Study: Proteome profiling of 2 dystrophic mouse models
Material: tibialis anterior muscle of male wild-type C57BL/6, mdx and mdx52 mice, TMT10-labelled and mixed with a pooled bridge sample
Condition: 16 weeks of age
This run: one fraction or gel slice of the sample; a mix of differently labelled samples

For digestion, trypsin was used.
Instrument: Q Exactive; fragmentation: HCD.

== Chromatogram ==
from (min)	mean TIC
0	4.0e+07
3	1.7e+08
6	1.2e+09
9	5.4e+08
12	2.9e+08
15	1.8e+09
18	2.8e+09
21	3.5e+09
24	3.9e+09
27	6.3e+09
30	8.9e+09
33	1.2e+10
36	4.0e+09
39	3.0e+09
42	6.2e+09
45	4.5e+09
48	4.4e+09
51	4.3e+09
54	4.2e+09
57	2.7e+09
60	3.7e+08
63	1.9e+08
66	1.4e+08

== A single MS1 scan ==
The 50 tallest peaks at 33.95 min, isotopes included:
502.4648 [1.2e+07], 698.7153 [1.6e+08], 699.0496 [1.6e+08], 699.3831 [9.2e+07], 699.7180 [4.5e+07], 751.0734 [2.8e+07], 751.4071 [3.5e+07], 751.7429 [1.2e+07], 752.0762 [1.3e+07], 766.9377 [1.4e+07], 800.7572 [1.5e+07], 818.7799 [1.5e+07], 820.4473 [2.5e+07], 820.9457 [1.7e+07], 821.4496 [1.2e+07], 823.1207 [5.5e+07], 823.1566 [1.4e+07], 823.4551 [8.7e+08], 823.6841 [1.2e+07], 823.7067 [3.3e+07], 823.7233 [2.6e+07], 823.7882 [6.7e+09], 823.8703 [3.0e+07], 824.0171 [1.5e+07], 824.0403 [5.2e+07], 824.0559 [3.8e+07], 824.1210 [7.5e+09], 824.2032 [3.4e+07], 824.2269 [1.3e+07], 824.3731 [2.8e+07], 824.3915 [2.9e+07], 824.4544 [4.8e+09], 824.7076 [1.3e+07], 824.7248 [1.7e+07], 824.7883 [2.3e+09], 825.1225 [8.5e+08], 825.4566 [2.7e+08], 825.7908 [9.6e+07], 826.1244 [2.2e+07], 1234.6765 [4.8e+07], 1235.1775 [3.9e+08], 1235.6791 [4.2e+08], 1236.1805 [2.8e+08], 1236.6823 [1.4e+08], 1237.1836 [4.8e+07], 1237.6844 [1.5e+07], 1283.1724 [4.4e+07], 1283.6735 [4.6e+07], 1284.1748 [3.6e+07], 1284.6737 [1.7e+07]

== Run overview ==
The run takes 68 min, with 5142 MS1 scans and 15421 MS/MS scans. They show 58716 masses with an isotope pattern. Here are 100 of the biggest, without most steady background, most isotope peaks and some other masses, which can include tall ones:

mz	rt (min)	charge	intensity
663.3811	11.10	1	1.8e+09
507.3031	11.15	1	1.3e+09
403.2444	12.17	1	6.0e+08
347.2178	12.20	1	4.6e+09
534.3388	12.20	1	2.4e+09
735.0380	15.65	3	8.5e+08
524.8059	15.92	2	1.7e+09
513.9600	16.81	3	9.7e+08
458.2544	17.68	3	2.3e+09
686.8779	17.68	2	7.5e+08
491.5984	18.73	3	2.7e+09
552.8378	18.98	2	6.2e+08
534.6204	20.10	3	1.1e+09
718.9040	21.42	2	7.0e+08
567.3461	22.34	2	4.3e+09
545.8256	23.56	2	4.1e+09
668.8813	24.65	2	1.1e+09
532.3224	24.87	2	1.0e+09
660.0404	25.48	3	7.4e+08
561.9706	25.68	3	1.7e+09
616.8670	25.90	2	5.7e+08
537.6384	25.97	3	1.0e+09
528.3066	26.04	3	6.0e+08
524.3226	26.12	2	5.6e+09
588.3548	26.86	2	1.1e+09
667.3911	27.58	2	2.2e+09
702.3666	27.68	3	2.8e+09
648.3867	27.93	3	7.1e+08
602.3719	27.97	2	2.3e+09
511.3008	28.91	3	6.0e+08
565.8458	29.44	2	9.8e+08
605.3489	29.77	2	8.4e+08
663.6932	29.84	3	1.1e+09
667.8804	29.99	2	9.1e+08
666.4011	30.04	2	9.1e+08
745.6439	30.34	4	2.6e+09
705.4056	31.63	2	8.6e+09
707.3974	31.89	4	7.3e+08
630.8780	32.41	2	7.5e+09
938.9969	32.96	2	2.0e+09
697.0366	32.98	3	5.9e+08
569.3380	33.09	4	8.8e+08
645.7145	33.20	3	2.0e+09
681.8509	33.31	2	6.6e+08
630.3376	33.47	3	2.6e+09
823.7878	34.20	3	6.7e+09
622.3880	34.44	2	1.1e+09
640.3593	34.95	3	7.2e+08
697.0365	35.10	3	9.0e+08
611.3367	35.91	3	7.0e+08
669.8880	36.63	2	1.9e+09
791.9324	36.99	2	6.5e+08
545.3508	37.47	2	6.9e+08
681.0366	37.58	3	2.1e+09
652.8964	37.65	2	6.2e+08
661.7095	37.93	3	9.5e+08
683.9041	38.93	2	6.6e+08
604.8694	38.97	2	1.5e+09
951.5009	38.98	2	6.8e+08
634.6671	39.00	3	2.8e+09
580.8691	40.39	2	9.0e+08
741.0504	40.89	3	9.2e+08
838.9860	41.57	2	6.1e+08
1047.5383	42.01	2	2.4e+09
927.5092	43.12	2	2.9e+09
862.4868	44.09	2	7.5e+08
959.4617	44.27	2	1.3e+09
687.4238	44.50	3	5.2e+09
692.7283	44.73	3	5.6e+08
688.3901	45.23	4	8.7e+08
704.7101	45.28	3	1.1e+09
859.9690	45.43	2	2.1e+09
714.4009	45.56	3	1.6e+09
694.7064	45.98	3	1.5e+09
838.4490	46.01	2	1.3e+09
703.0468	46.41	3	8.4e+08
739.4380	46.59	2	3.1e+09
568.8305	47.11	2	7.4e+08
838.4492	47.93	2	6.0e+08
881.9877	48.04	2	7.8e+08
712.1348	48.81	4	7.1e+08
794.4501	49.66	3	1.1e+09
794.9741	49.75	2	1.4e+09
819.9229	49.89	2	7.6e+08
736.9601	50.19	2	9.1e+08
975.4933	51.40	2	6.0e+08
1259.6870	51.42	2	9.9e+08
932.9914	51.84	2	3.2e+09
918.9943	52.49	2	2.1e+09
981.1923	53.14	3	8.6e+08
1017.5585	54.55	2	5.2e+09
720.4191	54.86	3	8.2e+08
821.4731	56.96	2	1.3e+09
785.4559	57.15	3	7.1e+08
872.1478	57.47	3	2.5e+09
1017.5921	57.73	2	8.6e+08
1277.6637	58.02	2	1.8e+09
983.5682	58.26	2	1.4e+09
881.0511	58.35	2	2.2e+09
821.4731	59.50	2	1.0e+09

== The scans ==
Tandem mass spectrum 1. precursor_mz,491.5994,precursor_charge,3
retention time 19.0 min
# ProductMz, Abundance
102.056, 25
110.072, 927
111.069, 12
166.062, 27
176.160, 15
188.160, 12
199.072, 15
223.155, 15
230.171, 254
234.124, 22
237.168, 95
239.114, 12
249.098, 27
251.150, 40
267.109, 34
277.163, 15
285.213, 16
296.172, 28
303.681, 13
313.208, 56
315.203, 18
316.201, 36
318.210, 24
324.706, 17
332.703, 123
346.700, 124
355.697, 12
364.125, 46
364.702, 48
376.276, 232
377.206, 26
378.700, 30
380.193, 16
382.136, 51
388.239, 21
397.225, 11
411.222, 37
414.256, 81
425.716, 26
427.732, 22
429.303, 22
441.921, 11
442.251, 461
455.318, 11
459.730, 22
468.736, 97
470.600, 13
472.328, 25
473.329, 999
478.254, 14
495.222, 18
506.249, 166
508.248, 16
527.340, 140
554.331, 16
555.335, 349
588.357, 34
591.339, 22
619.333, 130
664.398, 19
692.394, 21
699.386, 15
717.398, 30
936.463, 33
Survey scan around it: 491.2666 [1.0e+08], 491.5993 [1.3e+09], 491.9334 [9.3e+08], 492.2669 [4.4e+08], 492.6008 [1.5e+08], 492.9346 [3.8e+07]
Ions assigned:
- y1+, 376.28
- y2+, 473.33
- y2++, 237.17
- y3+, 588.36
- y4+, 717.40
- y5++, 427.73
- b1+, 377.21
- b2+, 506.25
- b3+, 619.33
- b4++, 378.70
- y2-H2O+, 455.32
- y4-H2O+, 699.39
- b2-CH4SO+, 442.25
- b3-CH4SO+, 555.34
- b4-CH4SO+, 692.39
- b6-CH4SO+, 936.46
- a2+, 478.25
- a3+, 591.34
- IH-CO internal, 223.16
- HE-CO internal, 239.11
- HE-H2O internal, 249.10
- IH internal, 251.15
- HE internal, 267.11
- HED-H2O internal, 364.13
- EIH internal, 380.19
- HED internal, 382.14
- IHED internal, 495.22
- imm(E), 102.06
- imm(H), 110.07
- whole tag, 230.17
Suggested sequence: (+229.16)-M(+15.99)EIHEDPK(+229.16) [0.99]

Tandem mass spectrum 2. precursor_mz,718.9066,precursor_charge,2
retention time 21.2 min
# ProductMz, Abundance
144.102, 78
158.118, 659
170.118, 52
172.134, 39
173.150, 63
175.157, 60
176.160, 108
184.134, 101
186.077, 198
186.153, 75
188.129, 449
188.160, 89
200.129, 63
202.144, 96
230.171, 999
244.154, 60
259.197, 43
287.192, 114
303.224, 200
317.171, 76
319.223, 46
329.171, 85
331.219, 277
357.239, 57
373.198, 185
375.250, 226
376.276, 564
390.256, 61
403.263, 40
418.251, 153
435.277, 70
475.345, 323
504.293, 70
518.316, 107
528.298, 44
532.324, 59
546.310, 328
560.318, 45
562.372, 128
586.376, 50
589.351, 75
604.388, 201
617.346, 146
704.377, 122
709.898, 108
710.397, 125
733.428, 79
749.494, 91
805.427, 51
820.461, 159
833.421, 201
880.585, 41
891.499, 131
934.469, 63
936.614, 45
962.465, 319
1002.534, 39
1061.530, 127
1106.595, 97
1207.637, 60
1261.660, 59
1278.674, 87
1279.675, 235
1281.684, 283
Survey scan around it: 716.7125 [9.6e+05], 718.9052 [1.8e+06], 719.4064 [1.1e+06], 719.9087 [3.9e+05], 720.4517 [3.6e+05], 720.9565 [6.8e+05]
Ions assigned:
- y1+, 376.28
- y2+, 475.35
- y3+, 604.39
- y4+, 733.43
- y5+, 820.46
- y6+, 891.50
- y8+, 1106.60
- b1+, 331.22
- b2+, 418.25
- b3+, 546.31
- b4+, 617.35
- b5+, 704.38
- b6+, 833.42
- b7+, 962.47
- b8+, 1061.53
- y3-H2O+, 586.38
- y7-NH3+, 1002.53
- b3-H2O+, 528.30
- a1+, 303.22
- a2+, 390.26
- a3+, 518.32
- a4+, 589.35
- a6+, 805.43
- a7+, 934.47
- parent-H2O++, 709.90
- parent-NH3++, 710.40
- whole tag, 230.17
Suggested sequence: (+229.16)-TSQASEEVK(+229.16) [0.99]

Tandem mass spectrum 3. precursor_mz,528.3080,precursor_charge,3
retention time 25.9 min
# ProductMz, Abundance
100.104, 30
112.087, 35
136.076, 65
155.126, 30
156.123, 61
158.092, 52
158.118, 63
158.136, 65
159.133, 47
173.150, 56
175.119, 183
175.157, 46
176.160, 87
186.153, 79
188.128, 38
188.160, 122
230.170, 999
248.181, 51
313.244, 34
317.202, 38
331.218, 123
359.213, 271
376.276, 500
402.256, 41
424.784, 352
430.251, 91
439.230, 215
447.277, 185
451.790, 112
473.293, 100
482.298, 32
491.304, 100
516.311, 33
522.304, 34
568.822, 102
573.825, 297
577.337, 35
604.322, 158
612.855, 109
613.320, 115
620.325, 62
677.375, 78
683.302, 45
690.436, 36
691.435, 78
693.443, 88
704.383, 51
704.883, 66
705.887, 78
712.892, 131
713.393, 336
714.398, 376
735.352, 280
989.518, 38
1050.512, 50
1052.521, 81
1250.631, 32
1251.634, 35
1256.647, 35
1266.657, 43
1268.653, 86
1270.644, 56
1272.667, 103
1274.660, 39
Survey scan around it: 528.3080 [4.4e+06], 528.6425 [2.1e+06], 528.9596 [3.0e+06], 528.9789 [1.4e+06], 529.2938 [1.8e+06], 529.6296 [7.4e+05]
Ions assigned:
- y1+, 376.28
- y2+, 491.30
- y3++, 424.78
- y4++, 482.30
- y5++, 577.34
- y6++, 612.86
- b1+, 359.21
- b2+, 430.25
- b3+, 620.33
- b4+, 735.35
- b6++, 604.32
- y2-H2O+, 473.29
- y5-NH3++, 568.82
- a1+, 331.22
- a2+, 402.26
- parent-H2O+++, 522.30
- whole tag, 230.17
Suggested sequence: (+229.16)-EAW(+3.99)DK(+229.16)DK(+229.16) [0.90]

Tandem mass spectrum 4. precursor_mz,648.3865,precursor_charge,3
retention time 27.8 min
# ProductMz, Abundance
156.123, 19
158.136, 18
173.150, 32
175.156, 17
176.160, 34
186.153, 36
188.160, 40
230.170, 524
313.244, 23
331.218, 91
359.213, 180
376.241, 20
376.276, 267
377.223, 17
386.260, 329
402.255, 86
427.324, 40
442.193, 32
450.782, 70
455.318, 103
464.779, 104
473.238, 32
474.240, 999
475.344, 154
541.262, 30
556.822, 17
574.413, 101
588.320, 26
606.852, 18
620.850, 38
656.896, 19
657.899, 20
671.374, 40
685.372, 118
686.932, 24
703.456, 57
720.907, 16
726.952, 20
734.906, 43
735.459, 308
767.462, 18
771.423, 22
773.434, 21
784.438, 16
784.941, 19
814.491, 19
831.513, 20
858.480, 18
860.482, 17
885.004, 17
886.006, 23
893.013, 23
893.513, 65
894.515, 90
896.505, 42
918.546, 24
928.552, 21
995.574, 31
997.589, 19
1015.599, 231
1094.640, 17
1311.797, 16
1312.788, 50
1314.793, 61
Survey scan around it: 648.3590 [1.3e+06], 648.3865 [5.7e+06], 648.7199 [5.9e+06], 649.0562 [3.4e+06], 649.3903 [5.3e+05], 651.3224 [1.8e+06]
Ions assigned:
- y1+, 376.28
- y2+, 475.34
- y3+, 574.41
- y4+, 703.46
- y5+, 831.51
- y6+, 918.55
- y7+, 1015.60
- y8++, 686.93
- y9++, 735.46
- b1+, 359.21
- b2+, 474.24
- b4+, 928.55
- b4++, 464.78
- b6++, 556.82
- b7++, 620.85
- b8++, 685.37
- b9++, 734.91
- b10++, 784.44
- y5-NH3+, 814.49
- y7-H2O+, 997.59
- y9-NH3++, 726.95
- a1+, 331.22
- PK(+229.16)-CO internal, 427.32
- PSQE internal, 442.19
- PK(+229.16) internal, 455.32
- PSQEV internal, 541.26
- PK(+229.16)PSQ internal, 767.46
- PK(+229.16)PSQE internal, 896.51
- whole tag, 230.17
- b10++ M+1, 784.94
Suggested sequence: (+229.16)-EDPK(+229.16)PSQEVVK(+229.16) [0.99]

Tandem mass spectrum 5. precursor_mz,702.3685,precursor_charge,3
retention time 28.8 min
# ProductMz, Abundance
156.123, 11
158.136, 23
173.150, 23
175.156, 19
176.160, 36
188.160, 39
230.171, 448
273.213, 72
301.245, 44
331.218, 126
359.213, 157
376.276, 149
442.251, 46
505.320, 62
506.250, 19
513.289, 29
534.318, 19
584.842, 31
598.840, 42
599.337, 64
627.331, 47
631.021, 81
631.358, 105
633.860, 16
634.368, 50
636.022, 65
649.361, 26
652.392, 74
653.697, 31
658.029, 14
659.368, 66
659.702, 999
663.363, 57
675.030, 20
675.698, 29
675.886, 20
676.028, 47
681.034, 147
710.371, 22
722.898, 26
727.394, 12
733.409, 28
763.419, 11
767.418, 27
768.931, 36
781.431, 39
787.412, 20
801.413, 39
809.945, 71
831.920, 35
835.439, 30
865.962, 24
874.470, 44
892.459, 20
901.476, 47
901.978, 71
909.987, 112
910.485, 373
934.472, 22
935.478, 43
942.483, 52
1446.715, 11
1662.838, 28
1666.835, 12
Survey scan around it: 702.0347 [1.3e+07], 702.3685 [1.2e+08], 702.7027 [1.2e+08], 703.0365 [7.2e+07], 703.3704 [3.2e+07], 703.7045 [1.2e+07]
Ions assigned:
- y1+, 376.28
- y2+, 505.32
- y3+, 652.39
- y4+, 781.43
- y6++, 634.37
- b1+, 359.21
- b2+, 506.25
- y4-H2O+, 763.42
- y5-H2O+, 892.46
- b2-CH4SO+, 442.25
- b3-CH4SO+, 513.29
- b4-CH4SO+, 627.33
- a1+, 331.22
- parent-CH4SO+++, 681.03
- whole tag, 230.17
Suggested sequence: (+229.16)-EM(+15.99)ANM(+15.99)K(+229.16)EEFEK(+229.16) [0.99]

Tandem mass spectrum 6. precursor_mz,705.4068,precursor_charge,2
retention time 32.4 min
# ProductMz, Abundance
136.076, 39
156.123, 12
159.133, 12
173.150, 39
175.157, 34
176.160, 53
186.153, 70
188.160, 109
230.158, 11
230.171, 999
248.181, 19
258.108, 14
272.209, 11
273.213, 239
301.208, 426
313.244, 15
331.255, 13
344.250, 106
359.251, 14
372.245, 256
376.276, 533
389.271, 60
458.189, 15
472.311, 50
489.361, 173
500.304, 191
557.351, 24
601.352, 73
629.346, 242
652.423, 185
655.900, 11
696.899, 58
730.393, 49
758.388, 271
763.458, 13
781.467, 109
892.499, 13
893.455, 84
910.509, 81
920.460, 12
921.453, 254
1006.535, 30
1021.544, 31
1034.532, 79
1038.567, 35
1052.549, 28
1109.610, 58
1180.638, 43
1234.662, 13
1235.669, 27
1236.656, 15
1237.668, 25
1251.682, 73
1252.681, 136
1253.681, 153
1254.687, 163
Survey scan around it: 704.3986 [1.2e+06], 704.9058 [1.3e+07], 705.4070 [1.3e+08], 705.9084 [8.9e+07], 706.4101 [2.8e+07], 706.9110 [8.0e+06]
Ions assigned:
- y1+, 376.28
- y2+, 489.36
- y3+, 652.42
- y4+, 781.47
- y5+, 910.51
- y6+, 1038.57
- y7+, 1109.61
- b1+, 301.21
- b2+, 372.25
- b3+, 500.30
- b4+, 629.35
- b5+, 758.39
- b6+, 921.45
- b7+, 1034.53
- y1-NH3+, 359.25
- y4-H2O+, 763.46
- y5-H2O+, 892.50
- y6-NH3+, 1021.54
- a1+, 273.21
- a2+, 344.25
- a3+, 472.31
- a4+, 601.35
- a5+, 730.39
- a6+, 893.46
- parent-NH3++, 696.90
- QE internal, 258.11
- AQEE internal, 458.19
- imm(Y), 136.08
- whole tag, 230.17
Suggested sequence: (+229.16)-AAQEEYIK(+229.16) [0.99]

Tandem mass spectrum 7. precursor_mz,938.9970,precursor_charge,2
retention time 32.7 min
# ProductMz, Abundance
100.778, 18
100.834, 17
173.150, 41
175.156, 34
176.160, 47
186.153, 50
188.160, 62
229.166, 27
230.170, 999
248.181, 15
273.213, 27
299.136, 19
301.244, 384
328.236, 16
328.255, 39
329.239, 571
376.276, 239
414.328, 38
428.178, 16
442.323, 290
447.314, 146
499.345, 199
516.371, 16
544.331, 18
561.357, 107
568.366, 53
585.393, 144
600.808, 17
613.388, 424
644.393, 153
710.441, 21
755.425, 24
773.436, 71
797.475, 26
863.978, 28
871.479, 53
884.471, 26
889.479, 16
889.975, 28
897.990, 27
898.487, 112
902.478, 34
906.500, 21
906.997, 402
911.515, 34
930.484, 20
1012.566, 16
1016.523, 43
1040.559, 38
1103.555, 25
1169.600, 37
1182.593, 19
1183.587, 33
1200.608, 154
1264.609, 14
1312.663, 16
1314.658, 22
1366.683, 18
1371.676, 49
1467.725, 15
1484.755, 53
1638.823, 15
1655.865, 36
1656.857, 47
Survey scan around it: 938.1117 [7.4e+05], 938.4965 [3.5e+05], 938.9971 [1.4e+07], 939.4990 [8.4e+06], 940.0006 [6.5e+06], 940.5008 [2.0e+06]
Ions assigned:
- y1+, 376.28
- y2+, 447.31
- y3+, 561.36
- y9+, 1264.61
- b1+, 329.24
- b2+, 442.32
- b3+, 499.35
- b4+, 613.39
- b5+, 710.44
- b6+, 797.48
- b7+, 911.52
- b8+, 1040.56
- b9+, 1169.60
- y3-NH3+, 544.33
- y4-CH4SO+, 644.39
- y5-CH4SO+, 773.44
- y6-CH4SO+, 902.48
- y7-CH4SO+, 1016.52
- y8-CH4SO+, 1103.56
- y9-CH4SO+, 1200.61
- y10-CH4SO+, 1314.66
- y11-CH4SO+, 1371.68
- y12-CH4SO+, 1484.76
- b11-CH4SO+, 1366.68
- a1+, 301.24
- a2+, 414.33
- a4+, 585.39
- a8+, 1012.57
- parent-CH4SO++, 907.00
- parent-NH3++, 930.48
- NPS internal, 299.14
- PSNE internal, 428.18
- whole tag, 230.17
Suggested sequence: (+229.16)-VLGNPSNEEM(+15.99)NAK(+229.16) [0.99]

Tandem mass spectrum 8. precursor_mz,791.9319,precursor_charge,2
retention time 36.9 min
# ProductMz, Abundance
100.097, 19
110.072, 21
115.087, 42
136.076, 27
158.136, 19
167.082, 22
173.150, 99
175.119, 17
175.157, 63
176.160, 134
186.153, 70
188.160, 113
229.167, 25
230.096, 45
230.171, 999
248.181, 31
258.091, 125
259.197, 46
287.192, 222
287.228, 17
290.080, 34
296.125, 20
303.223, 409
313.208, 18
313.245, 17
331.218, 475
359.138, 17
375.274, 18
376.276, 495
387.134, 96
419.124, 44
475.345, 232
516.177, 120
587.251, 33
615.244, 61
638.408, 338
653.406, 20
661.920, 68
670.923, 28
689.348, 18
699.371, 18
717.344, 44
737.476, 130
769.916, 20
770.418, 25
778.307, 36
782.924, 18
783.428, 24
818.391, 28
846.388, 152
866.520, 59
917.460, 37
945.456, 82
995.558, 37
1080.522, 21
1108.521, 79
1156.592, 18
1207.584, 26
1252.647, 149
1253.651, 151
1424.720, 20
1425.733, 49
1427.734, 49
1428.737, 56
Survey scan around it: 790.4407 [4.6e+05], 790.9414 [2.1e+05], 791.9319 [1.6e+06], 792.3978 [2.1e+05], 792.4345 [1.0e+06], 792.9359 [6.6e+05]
Ions assigned:
- y1+, 376.28
- y2+, 475.35
- y3+, 638.41
- y4+, 737.48
- y5+, 866.52
- y6+, 995.56
- y8+, 1252.65
- b1+, 331.22
- b4+, 717.34
- b5+, 846.39
- b6+, 945.46
- b7+, 1108.52
- b8+, 1207.58
- a1+, 303.22
- a4+, 689.35
- a5+, 818.39
- a6+, 917.46
- a7+, 1080.52
- parent-H2O++, 782.92
- PC(+57.02)-CO internal, 230.10
- PC(+57.02) internal, 258.09
- C(+57.02)E internal, 290.08
- PC(+57.02)E internal, 387.13
- C(+57.02)EE internal, 419.12
- PC(+57.02)EE internal, 516.18
- PC(+57.02)EEV internal, 615.24
- PC(+57.02)EEVY internal, 778.31
- imm(Y), 136.08
- whole tag, 230.17
- parent-H2O++ M+1, 783.43
- y8+ M+1, 1253.65
Suggested sequence: (+229.16)-TPC(+57.02)EEVYVK(+229.16) [0.99]

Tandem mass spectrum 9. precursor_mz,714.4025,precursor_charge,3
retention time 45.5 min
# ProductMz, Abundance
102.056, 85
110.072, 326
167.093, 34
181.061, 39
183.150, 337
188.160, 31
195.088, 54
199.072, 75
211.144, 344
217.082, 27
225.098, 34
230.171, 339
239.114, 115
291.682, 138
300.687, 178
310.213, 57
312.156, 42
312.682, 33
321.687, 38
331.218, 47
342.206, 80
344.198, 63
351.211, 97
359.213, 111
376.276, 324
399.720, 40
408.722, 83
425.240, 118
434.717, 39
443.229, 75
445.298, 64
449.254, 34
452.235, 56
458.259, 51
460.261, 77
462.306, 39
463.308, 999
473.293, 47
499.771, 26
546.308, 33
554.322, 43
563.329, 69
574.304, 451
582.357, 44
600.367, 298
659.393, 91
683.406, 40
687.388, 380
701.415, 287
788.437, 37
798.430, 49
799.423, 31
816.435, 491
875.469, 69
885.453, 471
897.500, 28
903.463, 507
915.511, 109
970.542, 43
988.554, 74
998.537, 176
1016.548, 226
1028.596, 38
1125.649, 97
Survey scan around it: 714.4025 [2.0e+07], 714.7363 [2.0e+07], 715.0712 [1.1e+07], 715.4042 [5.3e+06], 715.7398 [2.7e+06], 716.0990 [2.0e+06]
Ions assigned:
- y1+, 376.28
- y2+, 463.31
- y3+, 600.37
- y3++, 300.69
- y4+, 701.42
- y4++, 351.21
- y5++, 408.72
- y6+, 915.51
- y6++, 458.26
- y7+, 1028.60
- y8+, 1125.65
- y8++, 563.33
- b1+, 359.21
- b2+, 460.26
- b3+, 574.30
- b4+, 687.39
- b5+, 816.44
- b6+, 903.46
- b7+, 1016.55
- y2-H2O+, 445.30
- y3-H2O+, 582.36
- y3-H2O++, 291.68
- y4-H2O+, 683.41
- y4-H2O++, 342.21
- y5-NH3+, 799.42
- y5-H2O++, 399.72
- y6-H2O+, 897.50
- y6-H2O++, 449.25
- y8-H2O++, 554.32
- b6-H2O+, 885.45
- b7-H2O+, 998.54
- a1+, 331.22
- a3+, 546.31
- a4+, 659.39
- a5+, 788.44
- a6+, 875.47
- a7+, 988.55
- LP-CO internal, 183.15
- ES-H2O internal, 199.07
- LP internal, 211.14
- ES internal, 217.08
- HS internal, 225.10
- TH internal, 239.11
- PLV internal, 310.21
- PLVD internal, 425.24
- imm(E), 102.06
- imm(H), 110.07
- whole tag, 230.17
Suggested sequence: (+229.16)-ETNLESLPLVDTHSK(+229.16) [0.99]

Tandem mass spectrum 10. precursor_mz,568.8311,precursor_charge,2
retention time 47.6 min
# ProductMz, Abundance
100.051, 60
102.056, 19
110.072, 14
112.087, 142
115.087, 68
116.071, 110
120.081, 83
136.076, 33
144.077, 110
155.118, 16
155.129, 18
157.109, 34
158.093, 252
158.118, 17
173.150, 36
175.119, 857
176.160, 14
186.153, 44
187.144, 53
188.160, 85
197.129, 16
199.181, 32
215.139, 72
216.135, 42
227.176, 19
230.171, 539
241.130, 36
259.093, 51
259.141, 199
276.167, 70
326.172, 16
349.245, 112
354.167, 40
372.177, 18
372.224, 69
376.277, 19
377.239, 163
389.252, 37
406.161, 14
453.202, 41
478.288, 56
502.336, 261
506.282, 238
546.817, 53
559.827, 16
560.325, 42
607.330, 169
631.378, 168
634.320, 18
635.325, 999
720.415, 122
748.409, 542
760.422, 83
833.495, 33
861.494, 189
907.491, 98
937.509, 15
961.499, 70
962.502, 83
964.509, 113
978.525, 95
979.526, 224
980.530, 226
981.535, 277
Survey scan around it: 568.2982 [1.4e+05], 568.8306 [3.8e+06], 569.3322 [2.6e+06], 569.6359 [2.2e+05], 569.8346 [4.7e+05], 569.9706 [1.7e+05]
Ions assigned:
- y1+, 175.12
- y2+, 276.17
- y3+, 389.25
- y4+, 502.34
- y5+, 631.38
- y6+, 760.42
- b1+, 377.24
- b2+, 506.28
- b3+, 635.33
- b4+, 748.41
- b5+, 861.49
- y1-H2O+, 157.11
- y1-NH3+, 158.09
- y2-NH3+, 259.14
- y3-NH3+, 372.22
- a1+, 349.25
- a2+, 478.29
- a3+, 607.33
- a4+, 720.42
- a5+, 833.50
- parent-H2O++, 559.83
- LT-CO internal, 187.14
- LT-H2O internal, 197.13
- IL-CO internal, 199.18
- LT internal, 215.14
- IL internal, 227.18
- EE internal, 259.09
- EEI-H2O internal, 354.17
- EEI internal, 372.18
- imm(E), 102.06
- imm(R-NH3), 112.09
- imm(F), 120.08
- whole tag, 230.17
Suggested sequence: (+229.16)-FEEILTR [0.99]

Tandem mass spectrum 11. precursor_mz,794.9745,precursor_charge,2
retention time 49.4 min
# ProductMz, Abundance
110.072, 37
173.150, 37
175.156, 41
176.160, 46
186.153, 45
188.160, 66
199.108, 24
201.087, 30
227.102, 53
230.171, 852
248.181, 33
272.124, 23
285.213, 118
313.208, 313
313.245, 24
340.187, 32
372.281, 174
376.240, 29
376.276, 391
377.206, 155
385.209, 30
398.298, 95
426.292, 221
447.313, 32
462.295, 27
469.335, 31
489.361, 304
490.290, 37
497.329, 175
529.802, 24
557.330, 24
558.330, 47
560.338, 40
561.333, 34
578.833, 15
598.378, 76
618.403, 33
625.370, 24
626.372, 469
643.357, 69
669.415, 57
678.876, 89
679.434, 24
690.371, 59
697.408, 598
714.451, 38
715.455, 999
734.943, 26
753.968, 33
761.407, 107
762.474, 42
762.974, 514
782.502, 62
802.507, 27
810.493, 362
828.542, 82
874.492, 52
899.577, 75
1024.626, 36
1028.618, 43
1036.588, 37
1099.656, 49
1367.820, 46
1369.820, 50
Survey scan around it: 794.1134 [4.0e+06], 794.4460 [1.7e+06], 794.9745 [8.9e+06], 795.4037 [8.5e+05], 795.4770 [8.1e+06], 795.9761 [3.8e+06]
Ions assigned:
- y1+, 376.28
- y2+, 489.36
- y3+, 618.40
- y4+, 715.46
- y5+, 828.54
- y6+, 899.58
- y7+, 1028.62
- y8+, 1099.66
- b1+, 377.21
- b2+, 490.29
- b3+, 561.33
- b4+, 690.37
- b5+, 761.41
- b6+, 874.49
- b2-CH4SO+, 426.29
- b3-CH4SO+, 497.33
- b4-CH4SO+, 626.37
- b5-CH4SO+, 697.41
- b6-CH4SO+, 810.49
- b8-CH4SO+, 1036.59
- a2+, 462.30
- parent-CH4SO++, 762.97
- AEA internal, 272.12
- IPE internal, 340.19
- IAEA internal, 385.21
- whole tag, 230.17
Suggested sequence: (+229.16)-M(+15.99)IAEAIPELK(+229.16) [0.99]

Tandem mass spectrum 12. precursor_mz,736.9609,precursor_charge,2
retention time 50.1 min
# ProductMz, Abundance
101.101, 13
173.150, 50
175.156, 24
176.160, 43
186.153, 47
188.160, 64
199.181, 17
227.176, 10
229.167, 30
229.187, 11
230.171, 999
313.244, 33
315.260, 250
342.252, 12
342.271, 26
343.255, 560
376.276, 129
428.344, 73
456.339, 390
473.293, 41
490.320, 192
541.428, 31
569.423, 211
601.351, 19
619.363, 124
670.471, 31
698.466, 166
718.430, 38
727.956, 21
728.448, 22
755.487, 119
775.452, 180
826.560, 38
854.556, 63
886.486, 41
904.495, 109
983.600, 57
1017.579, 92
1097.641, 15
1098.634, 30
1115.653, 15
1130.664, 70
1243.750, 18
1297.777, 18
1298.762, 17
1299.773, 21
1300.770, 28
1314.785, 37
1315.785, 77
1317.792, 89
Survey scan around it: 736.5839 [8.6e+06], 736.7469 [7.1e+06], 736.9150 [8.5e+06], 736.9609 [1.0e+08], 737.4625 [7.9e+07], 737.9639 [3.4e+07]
Ions assigned:
- y1+, 376.28
- y2+, 490.32
- y3+, 619.36
- y4+, 718.43
- y5+, 775.45
- y6+, 904.50
- y7+, 1017.58
- y8+, 1130.66
- b1+, 343.26
- b2+, 456.34
- b3+, 569.42
- b4+, 698.47
- b5+, 755.49
- b6+, 854.56
- b7+, 983.60
- b8+, 1097.64
- y2-NH3+, 473.29
- y3-H2O+, 601.35
- y6-H2O+, 886.49
- a1+, 315.26
- a2+, 428.34
- a3+, 541.43
- a4+, 670.47
- a6+, 826.56
- parent-H2O++, 727.96
- parent-NH3++, 728.45
- LL-CO internal, 199.18
- LL internal, 227.18
- whole tag, 230.17
Suggested sequence: (+229.16)-LLLEGVENK(+229.16) [0.99]

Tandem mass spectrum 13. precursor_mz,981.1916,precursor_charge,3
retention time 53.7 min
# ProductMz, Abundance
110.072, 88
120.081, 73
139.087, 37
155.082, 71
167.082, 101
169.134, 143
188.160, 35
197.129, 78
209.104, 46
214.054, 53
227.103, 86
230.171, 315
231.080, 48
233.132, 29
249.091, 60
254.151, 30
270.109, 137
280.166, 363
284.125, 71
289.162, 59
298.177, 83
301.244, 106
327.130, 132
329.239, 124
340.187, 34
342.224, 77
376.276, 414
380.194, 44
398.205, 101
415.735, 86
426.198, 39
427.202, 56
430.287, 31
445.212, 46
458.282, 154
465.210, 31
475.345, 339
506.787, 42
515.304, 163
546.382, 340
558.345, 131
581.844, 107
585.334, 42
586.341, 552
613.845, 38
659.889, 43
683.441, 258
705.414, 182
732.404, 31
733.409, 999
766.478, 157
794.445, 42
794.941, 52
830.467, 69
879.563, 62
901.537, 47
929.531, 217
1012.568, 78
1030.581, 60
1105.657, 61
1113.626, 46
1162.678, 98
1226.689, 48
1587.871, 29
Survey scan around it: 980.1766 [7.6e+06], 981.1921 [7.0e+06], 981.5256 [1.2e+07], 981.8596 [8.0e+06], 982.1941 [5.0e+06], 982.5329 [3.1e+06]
Ions assigned:
- y1+, 376.28
- y2+, 475.35
- y3+, 546.38
- y4+, 683.44
- y4++, 342.22
- y8++, 585.33
- y9+, 1226.69
- y9++, 613.85
- b1+, 329.24
- b2+, 458.28
- b3+, 515.30
- b4+, 586.34
- b5+, 733.41
- b6+, 830.47
- b7+, 929.53
- b8+, 1030.58
- y5-CH4SO+, 766.48
- y6-CH4SO+, 879.56
- y8-CH4SO+, 1105.66
- y9-CH4SO+, 1162.68
- y9-CH4SO++, 581.84
- y14-CH4SO+, 1587.87
- b8-H2O+, 1012.57
- a1+, 301.24
- a2+, 430.29
- a4+, 558.35
- a5+, 705.41
- a7+, 901.54
- PG internal, 155.08
- PV-CO internal, 169.13
- PV internal, 197.13
- HA internal, 209.10
- PE internal, 227.10
- TM(+15.99)-H2O internal, 231.08
- TM(+15.99) internal, 249.09
- VGP internal, 254.15
- PGD internal, 270.11
- PVT-H2O internal, 280.17
- GPE internal, 284.13
- PVT internal, 298.18
- PGDG internal, 327.13
- PEL internal, 340.19
- PGDGV internal, 426.20
- PVTM(+15.99) internal, 445.21
- imm(H), 110.07
- imm(F), 120.08
- whole tag, 230.17
Suggested sequence: (+229.16)-VEGAFPVTM(+15.99)LPGDGVGPELM(+15.99)HAVK(+229.16) [0.98]

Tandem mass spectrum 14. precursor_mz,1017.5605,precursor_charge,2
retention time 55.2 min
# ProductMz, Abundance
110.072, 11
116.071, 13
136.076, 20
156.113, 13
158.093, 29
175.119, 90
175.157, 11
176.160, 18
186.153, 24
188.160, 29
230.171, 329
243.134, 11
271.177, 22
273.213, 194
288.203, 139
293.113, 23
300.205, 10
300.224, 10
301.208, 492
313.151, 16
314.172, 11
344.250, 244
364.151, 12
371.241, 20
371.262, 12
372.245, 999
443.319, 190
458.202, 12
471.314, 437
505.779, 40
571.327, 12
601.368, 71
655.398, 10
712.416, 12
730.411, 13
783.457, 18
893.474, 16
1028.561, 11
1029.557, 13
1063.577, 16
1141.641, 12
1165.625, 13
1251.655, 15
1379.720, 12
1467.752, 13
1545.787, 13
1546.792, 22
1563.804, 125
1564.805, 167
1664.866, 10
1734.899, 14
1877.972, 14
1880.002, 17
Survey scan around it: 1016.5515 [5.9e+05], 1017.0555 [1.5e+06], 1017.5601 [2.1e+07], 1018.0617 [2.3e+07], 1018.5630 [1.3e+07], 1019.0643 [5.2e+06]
Ions assigned:
- y1+, 175.12
- y2+, 288.20
- y5+, 601.37
- y6+, 730.41
- y7+, 893.47
- y9+, 1063.58
- y11+, 1251.66
- y13+, 1379.72
- y15+, 1563.80
- b1+, 301.21
- b2+, 372.25
- b3+, 471.31
- b5+, 655.40
- b6+, 712.42
- b7+, 783.46
- b10+, 1028.56
- b11+, 1141.64
- y1-NH3+, 158.09
- y2-NH3+, 271.18
- y15-H2O+, 1545.79
- a1+, 273.21
- a2+, 344.25
- a3+, 443.32
- LE internal, 243.13
- YE internal, 293.11
- PSGA internal, 313.15
- EAL internal, 314.17
- YEA internal, 364.15
- imm(Y), 136.08
- whole tag, 230.17
- b10+ M+1, 1029.56
- y15-H2O+ M+1, 1546.79
- y15+ M+1, 1564.81
Suggested sequence: (+229.16)-AAVPSGASTGIYEALELR [0.99]

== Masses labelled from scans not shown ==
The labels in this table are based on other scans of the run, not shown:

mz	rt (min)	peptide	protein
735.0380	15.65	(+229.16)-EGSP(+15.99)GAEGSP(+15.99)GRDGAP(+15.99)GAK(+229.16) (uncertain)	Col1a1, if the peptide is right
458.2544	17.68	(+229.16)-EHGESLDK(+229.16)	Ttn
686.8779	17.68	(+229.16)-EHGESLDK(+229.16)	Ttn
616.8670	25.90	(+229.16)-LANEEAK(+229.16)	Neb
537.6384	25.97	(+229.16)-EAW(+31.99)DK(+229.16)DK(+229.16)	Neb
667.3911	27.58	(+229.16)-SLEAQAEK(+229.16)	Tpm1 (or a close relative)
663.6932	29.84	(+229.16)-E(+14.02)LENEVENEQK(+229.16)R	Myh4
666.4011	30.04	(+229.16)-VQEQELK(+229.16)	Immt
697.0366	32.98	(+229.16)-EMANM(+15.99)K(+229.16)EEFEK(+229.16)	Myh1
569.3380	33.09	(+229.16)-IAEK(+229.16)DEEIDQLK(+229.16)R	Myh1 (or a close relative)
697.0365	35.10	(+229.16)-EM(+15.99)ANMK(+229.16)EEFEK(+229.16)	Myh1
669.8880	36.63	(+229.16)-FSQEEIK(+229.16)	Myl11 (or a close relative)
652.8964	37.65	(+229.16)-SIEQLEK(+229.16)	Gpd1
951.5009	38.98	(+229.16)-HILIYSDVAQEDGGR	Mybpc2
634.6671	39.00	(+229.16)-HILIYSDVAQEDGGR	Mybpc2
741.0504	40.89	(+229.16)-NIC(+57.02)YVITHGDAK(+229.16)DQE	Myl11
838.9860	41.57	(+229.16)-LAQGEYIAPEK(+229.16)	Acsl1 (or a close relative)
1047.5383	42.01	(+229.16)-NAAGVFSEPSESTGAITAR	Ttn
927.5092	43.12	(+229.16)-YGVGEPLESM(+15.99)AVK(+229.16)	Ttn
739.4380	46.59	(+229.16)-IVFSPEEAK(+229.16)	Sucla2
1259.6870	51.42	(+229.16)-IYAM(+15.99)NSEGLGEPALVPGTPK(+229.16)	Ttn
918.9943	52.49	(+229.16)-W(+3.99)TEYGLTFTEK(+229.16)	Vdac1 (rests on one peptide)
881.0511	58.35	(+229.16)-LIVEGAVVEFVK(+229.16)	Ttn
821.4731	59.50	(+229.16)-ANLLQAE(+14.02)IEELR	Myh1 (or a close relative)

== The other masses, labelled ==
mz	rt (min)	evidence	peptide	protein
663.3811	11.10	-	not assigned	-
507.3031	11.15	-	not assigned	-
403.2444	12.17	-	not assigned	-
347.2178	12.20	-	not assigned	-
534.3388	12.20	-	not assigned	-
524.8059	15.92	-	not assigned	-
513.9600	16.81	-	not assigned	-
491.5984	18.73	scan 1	(+229.16)-M(+15.99)EIHEDPK(+229.16)	Mybpc2
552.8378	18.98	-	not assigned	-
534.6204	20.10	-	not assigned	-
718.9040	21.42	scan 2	(+229.16)-TSQASEEVK(+229.16)	Ttn
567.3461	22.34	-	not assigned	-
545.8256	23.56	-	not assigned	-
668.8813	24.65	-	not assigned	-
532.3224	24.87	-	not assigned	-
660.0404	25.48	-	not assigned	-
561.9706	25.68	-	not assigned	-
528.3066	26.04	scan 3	(+229.16)-EAW(+3.99)DK(+229.16)DK(+229.16)	Neb
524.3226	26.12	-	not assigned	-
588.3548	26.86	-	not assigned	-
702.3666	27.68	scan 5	(+229.16)-EM(+15.99)ANM(+15.99)K(+229.16)EEFEK(+229.16)	Myh1
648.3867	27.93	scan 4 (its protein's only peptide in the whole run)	(+229.16)-EDPK(+229.16)PSQEVVK(+229.16)	Smyd1 (rests on one peptide)
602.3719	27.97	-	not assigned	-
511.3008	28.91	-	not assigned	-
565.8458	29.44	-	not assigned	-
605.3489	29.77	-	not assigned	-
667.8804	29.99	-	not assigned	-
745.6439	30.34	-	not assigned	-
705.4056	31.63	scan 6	(+229.16)-AAQEEYIK(+229.16)	Aldoa
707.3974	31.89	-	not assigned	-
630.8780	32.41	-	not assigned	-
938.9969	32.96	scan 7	(+229.16)-VLGNPSNEEM(+15.99)NAK(+229.16)	Myl1
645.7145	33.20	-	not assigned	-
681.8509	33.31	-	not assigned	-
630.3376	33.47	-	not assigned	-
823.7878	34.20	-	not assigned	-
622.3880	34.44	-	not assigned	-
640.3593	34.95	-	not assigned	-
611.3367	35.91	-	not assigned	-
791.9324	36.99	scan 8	(+229.16)-TPC(+57.02)EEVYVK(+229.16)	Flnc
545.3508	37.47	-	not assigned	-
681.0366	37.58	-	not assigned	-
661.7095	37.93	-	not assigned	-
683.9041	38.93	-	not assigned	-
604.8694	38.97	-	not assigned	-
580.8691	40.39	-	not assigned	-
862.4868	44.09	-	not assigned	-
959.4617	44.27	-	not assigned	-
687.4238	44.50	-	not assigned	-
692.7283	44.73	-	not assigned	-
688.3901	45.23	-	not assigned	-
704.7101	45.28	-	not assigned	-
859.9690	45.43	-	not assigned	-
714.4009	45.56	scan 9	(+229.16)-ETNLESLPLVDTHSK(+229.16)	Vim
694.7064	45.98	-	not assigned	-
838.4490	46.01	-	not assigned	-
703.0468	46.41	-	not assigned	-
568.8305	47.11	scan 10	(+229.16)-FEEILTR	Ckm
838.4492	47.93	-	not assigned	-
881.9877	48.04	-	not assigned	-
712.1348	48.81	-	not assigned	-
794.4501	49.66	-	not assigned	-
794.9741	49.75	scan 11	(+229.16)-M(+15.99)IAEAIPELK(+229.16)	Mdh2
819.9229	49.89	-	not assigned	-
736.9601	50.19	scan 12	(+229.16)-LLLEGVENK(+229.16)	Acsl1
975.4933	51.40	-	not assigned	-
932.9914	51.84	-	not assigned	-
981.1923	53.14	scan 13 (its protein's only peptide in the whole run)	(+229.16)-VEGAFPVTM(+15.99)LPGDGVGPELM(+15.99)HAVK(+229.16)	Idh3b (rests on one peptide)
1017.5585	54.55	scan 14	(+229.16)-AAVPSGASTGIYEALELR	Eno3 (or a close relative)
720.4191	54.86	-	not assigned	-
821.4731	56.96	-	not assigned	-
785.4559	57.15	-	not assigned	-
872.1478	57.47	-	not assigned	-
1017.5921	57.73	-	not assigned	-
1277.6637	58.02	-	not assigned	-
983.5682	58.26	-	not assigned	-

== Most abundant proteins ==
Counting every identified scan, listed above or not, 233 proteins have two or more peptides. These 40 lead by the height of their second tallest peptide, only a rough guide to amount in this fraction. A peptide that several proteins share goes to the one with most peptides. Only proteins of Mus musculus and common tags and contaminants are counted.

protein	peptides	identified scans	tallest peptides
Myosin-binding protein C, fast-type (Mybpc2, Q5XKE0)	18	46	2.8e+09 2.7e+09 8.9e+07
Titin (Ttn, A2ASS6)	231	317	2.9e+09 2.4e+09 2.3e+09
Myosin-4 (Myh4, Q5SX39)	32	67	1.2e+09 1.1e+09 4.7e+08
Myosin-1 (Myh1, Q5SX40)	79	131	2.8e+09 1.0e+09 8.8e+08
Myosin regulatory light chain 11 (Myl11, P97457)	12	30	1.9e+09 9.2e+08 3.4e+08
Long-chain-fatty-acid--CoA ligase 1 (Acsl1, P41216)	3	7	9.1e+08 6.1e+08 1.7e+06
Nebulin (Neb, A0A571BF58)	54	74	1.0e+09 5.7e+08 2.2e+08
Tropomyosin alpha-1 chain (Tpm1, P58771)	29	44	2.2e+09 5.5e+08 4.9e+08
Plectin (Plec, Q9QXS1)	25	35	5.3e+08 4.9e+08 1.8e+08
14-3-3 protein gamma (Ywhag, P61982)	5	8	4.9e+08 4.6e+08 2.9e+06
Calpain small subunit 1 (Capns1, O88456)	3	7	4.6e+08 3.4e+08 1.0e+07
Myosin light chain 1/3, skeletal muscle isoform (Myl1, P05977)	11	19	2.0e+09 2.6e+08 2.0e+08
Sarcoplasmic/endoplasmic reticulum calcium ATPase 1 (Atp2a1, Q8R429)	25	32	2.4e+08 2.0e+08 1.6e+08
Heat shock protein HSP 90-beta (Hsp90ab1, P11499)	4	13	2.8e+08 1.7e+08 3.1e+06
Filamin-C (Flnc, Q8VHX6)	8	14	6.5e+08 1.5e+08 1.4e+08
Alpha-actinin-3 (Actn3, O88990)	23	43	1.2e+08 1.2e+08 1.2e+08
Beta-enolase (Eno3, P21550)	10	23	5.2e+09 1.2e+08 1.6e+07
Actin, alpha skeletal muscle (Acta1, P68134) (or a close relative)	14	19	4.3e+08 1.2e+08 1.1e+08
Troponin T, fast skeletal muscle (Tnnt3, Q9QZ47)	9	13	3.7e+08 1.1e+08 3.2e+07
Tropomyosin beta chain (Tpm2, P58774)	13	17	2.3e+08 9.1e+07 4.1e+07
Glycogen phosphorylase, muscle form (Pygm, Q9WUB3)	25	30	2.1e+08 8.8e+07 6.5e+07
ATP synthase F(1) complex subunit alpha, mitochondrial (Atp5f1a, Q03265)	11	19	1.6e+08 8.1e+07 3.4e+07
Fructose-bisphosphate aldolase A (Aldoa, P05064)	8	18	8.6e+09 8.1e+07 4.2e+07
Phosphoglucomutase-1 (Pgm1, Q9D0F9)	5	5	6.9e+07 6.7e+07 1.1e+07
Myosin-binding protein C, slow-type (Mybpc1, Q6P6L5)	13	14	9.8e+08 6.5e+07 2.2e+07
Malate dehydrogenase, mitochondrial (Mdh2, P08249)	6	8	1.4e+09 6.2e+07 2.0e+07
Pyruvate kinase PKM (Pkm, P52480)	10	13	1.7e+08 5.7e+07 1.4e+07
Spectrin alpha chain, non-erythrocytic 1 (Sptan1, P16546)	4	6	7.5e+07 5.6e+07 2.7e+07
Alpha-actinin-2 (Actn2, Q9JI91)	12	22	2.0e+08 5.4e+07 1.8e+07
Glyceraldehyde-3-phosphate dehydrogenase (Gapdh, P16858)	8	10	5.6e+07 5.4e+07 3.5e+07
Creatine kinase M-type (Ckm, P07310)	13	16	7.4e+08 5.1e+07 4.7e+07
Cardiomyopathy-associated protein 5 (Cmya5, Q70KF4)	4	4	9.2e+07 5.1e+07 1.6e+07
Adenylate kinase isoenzyme 1 (Ak1, Q9R0Y5)	9	11	4.0e+08 4.9e+07 1.9e+07
Parvalbumin alpha (Pvalb, P32848)	5	8	3.4e+08 4.9e+07 3.3e+07
Serine protease inhibitor A3K (Serpina3k, P07759) (or a close relative)	3	4	7.3e+07 4.1e+07 1.7e+06
Ryanodine receptor 1 (Ryr1, E9PZQ0)	8	10	4.5e+07 3.4e+07 1.0e+07
Albumin (Alb, P07724)	8	8	4.7e+07 3.4e+07 3.2e+07
Protein phosphatase 1B (Ppm1b, P36993)	3	6	5.8e+07 3.4e+07 2.9e+06
Aconitate hydratase, mitochondrial (Aco2, Q99KI0)	10	11	3.4e+07 3.3e+07 2.6e+07
Myosin-7 (Myh7, Q91Z83) (or a close relative)	5	5	7.2e+07 3.3e+07 1.0e+07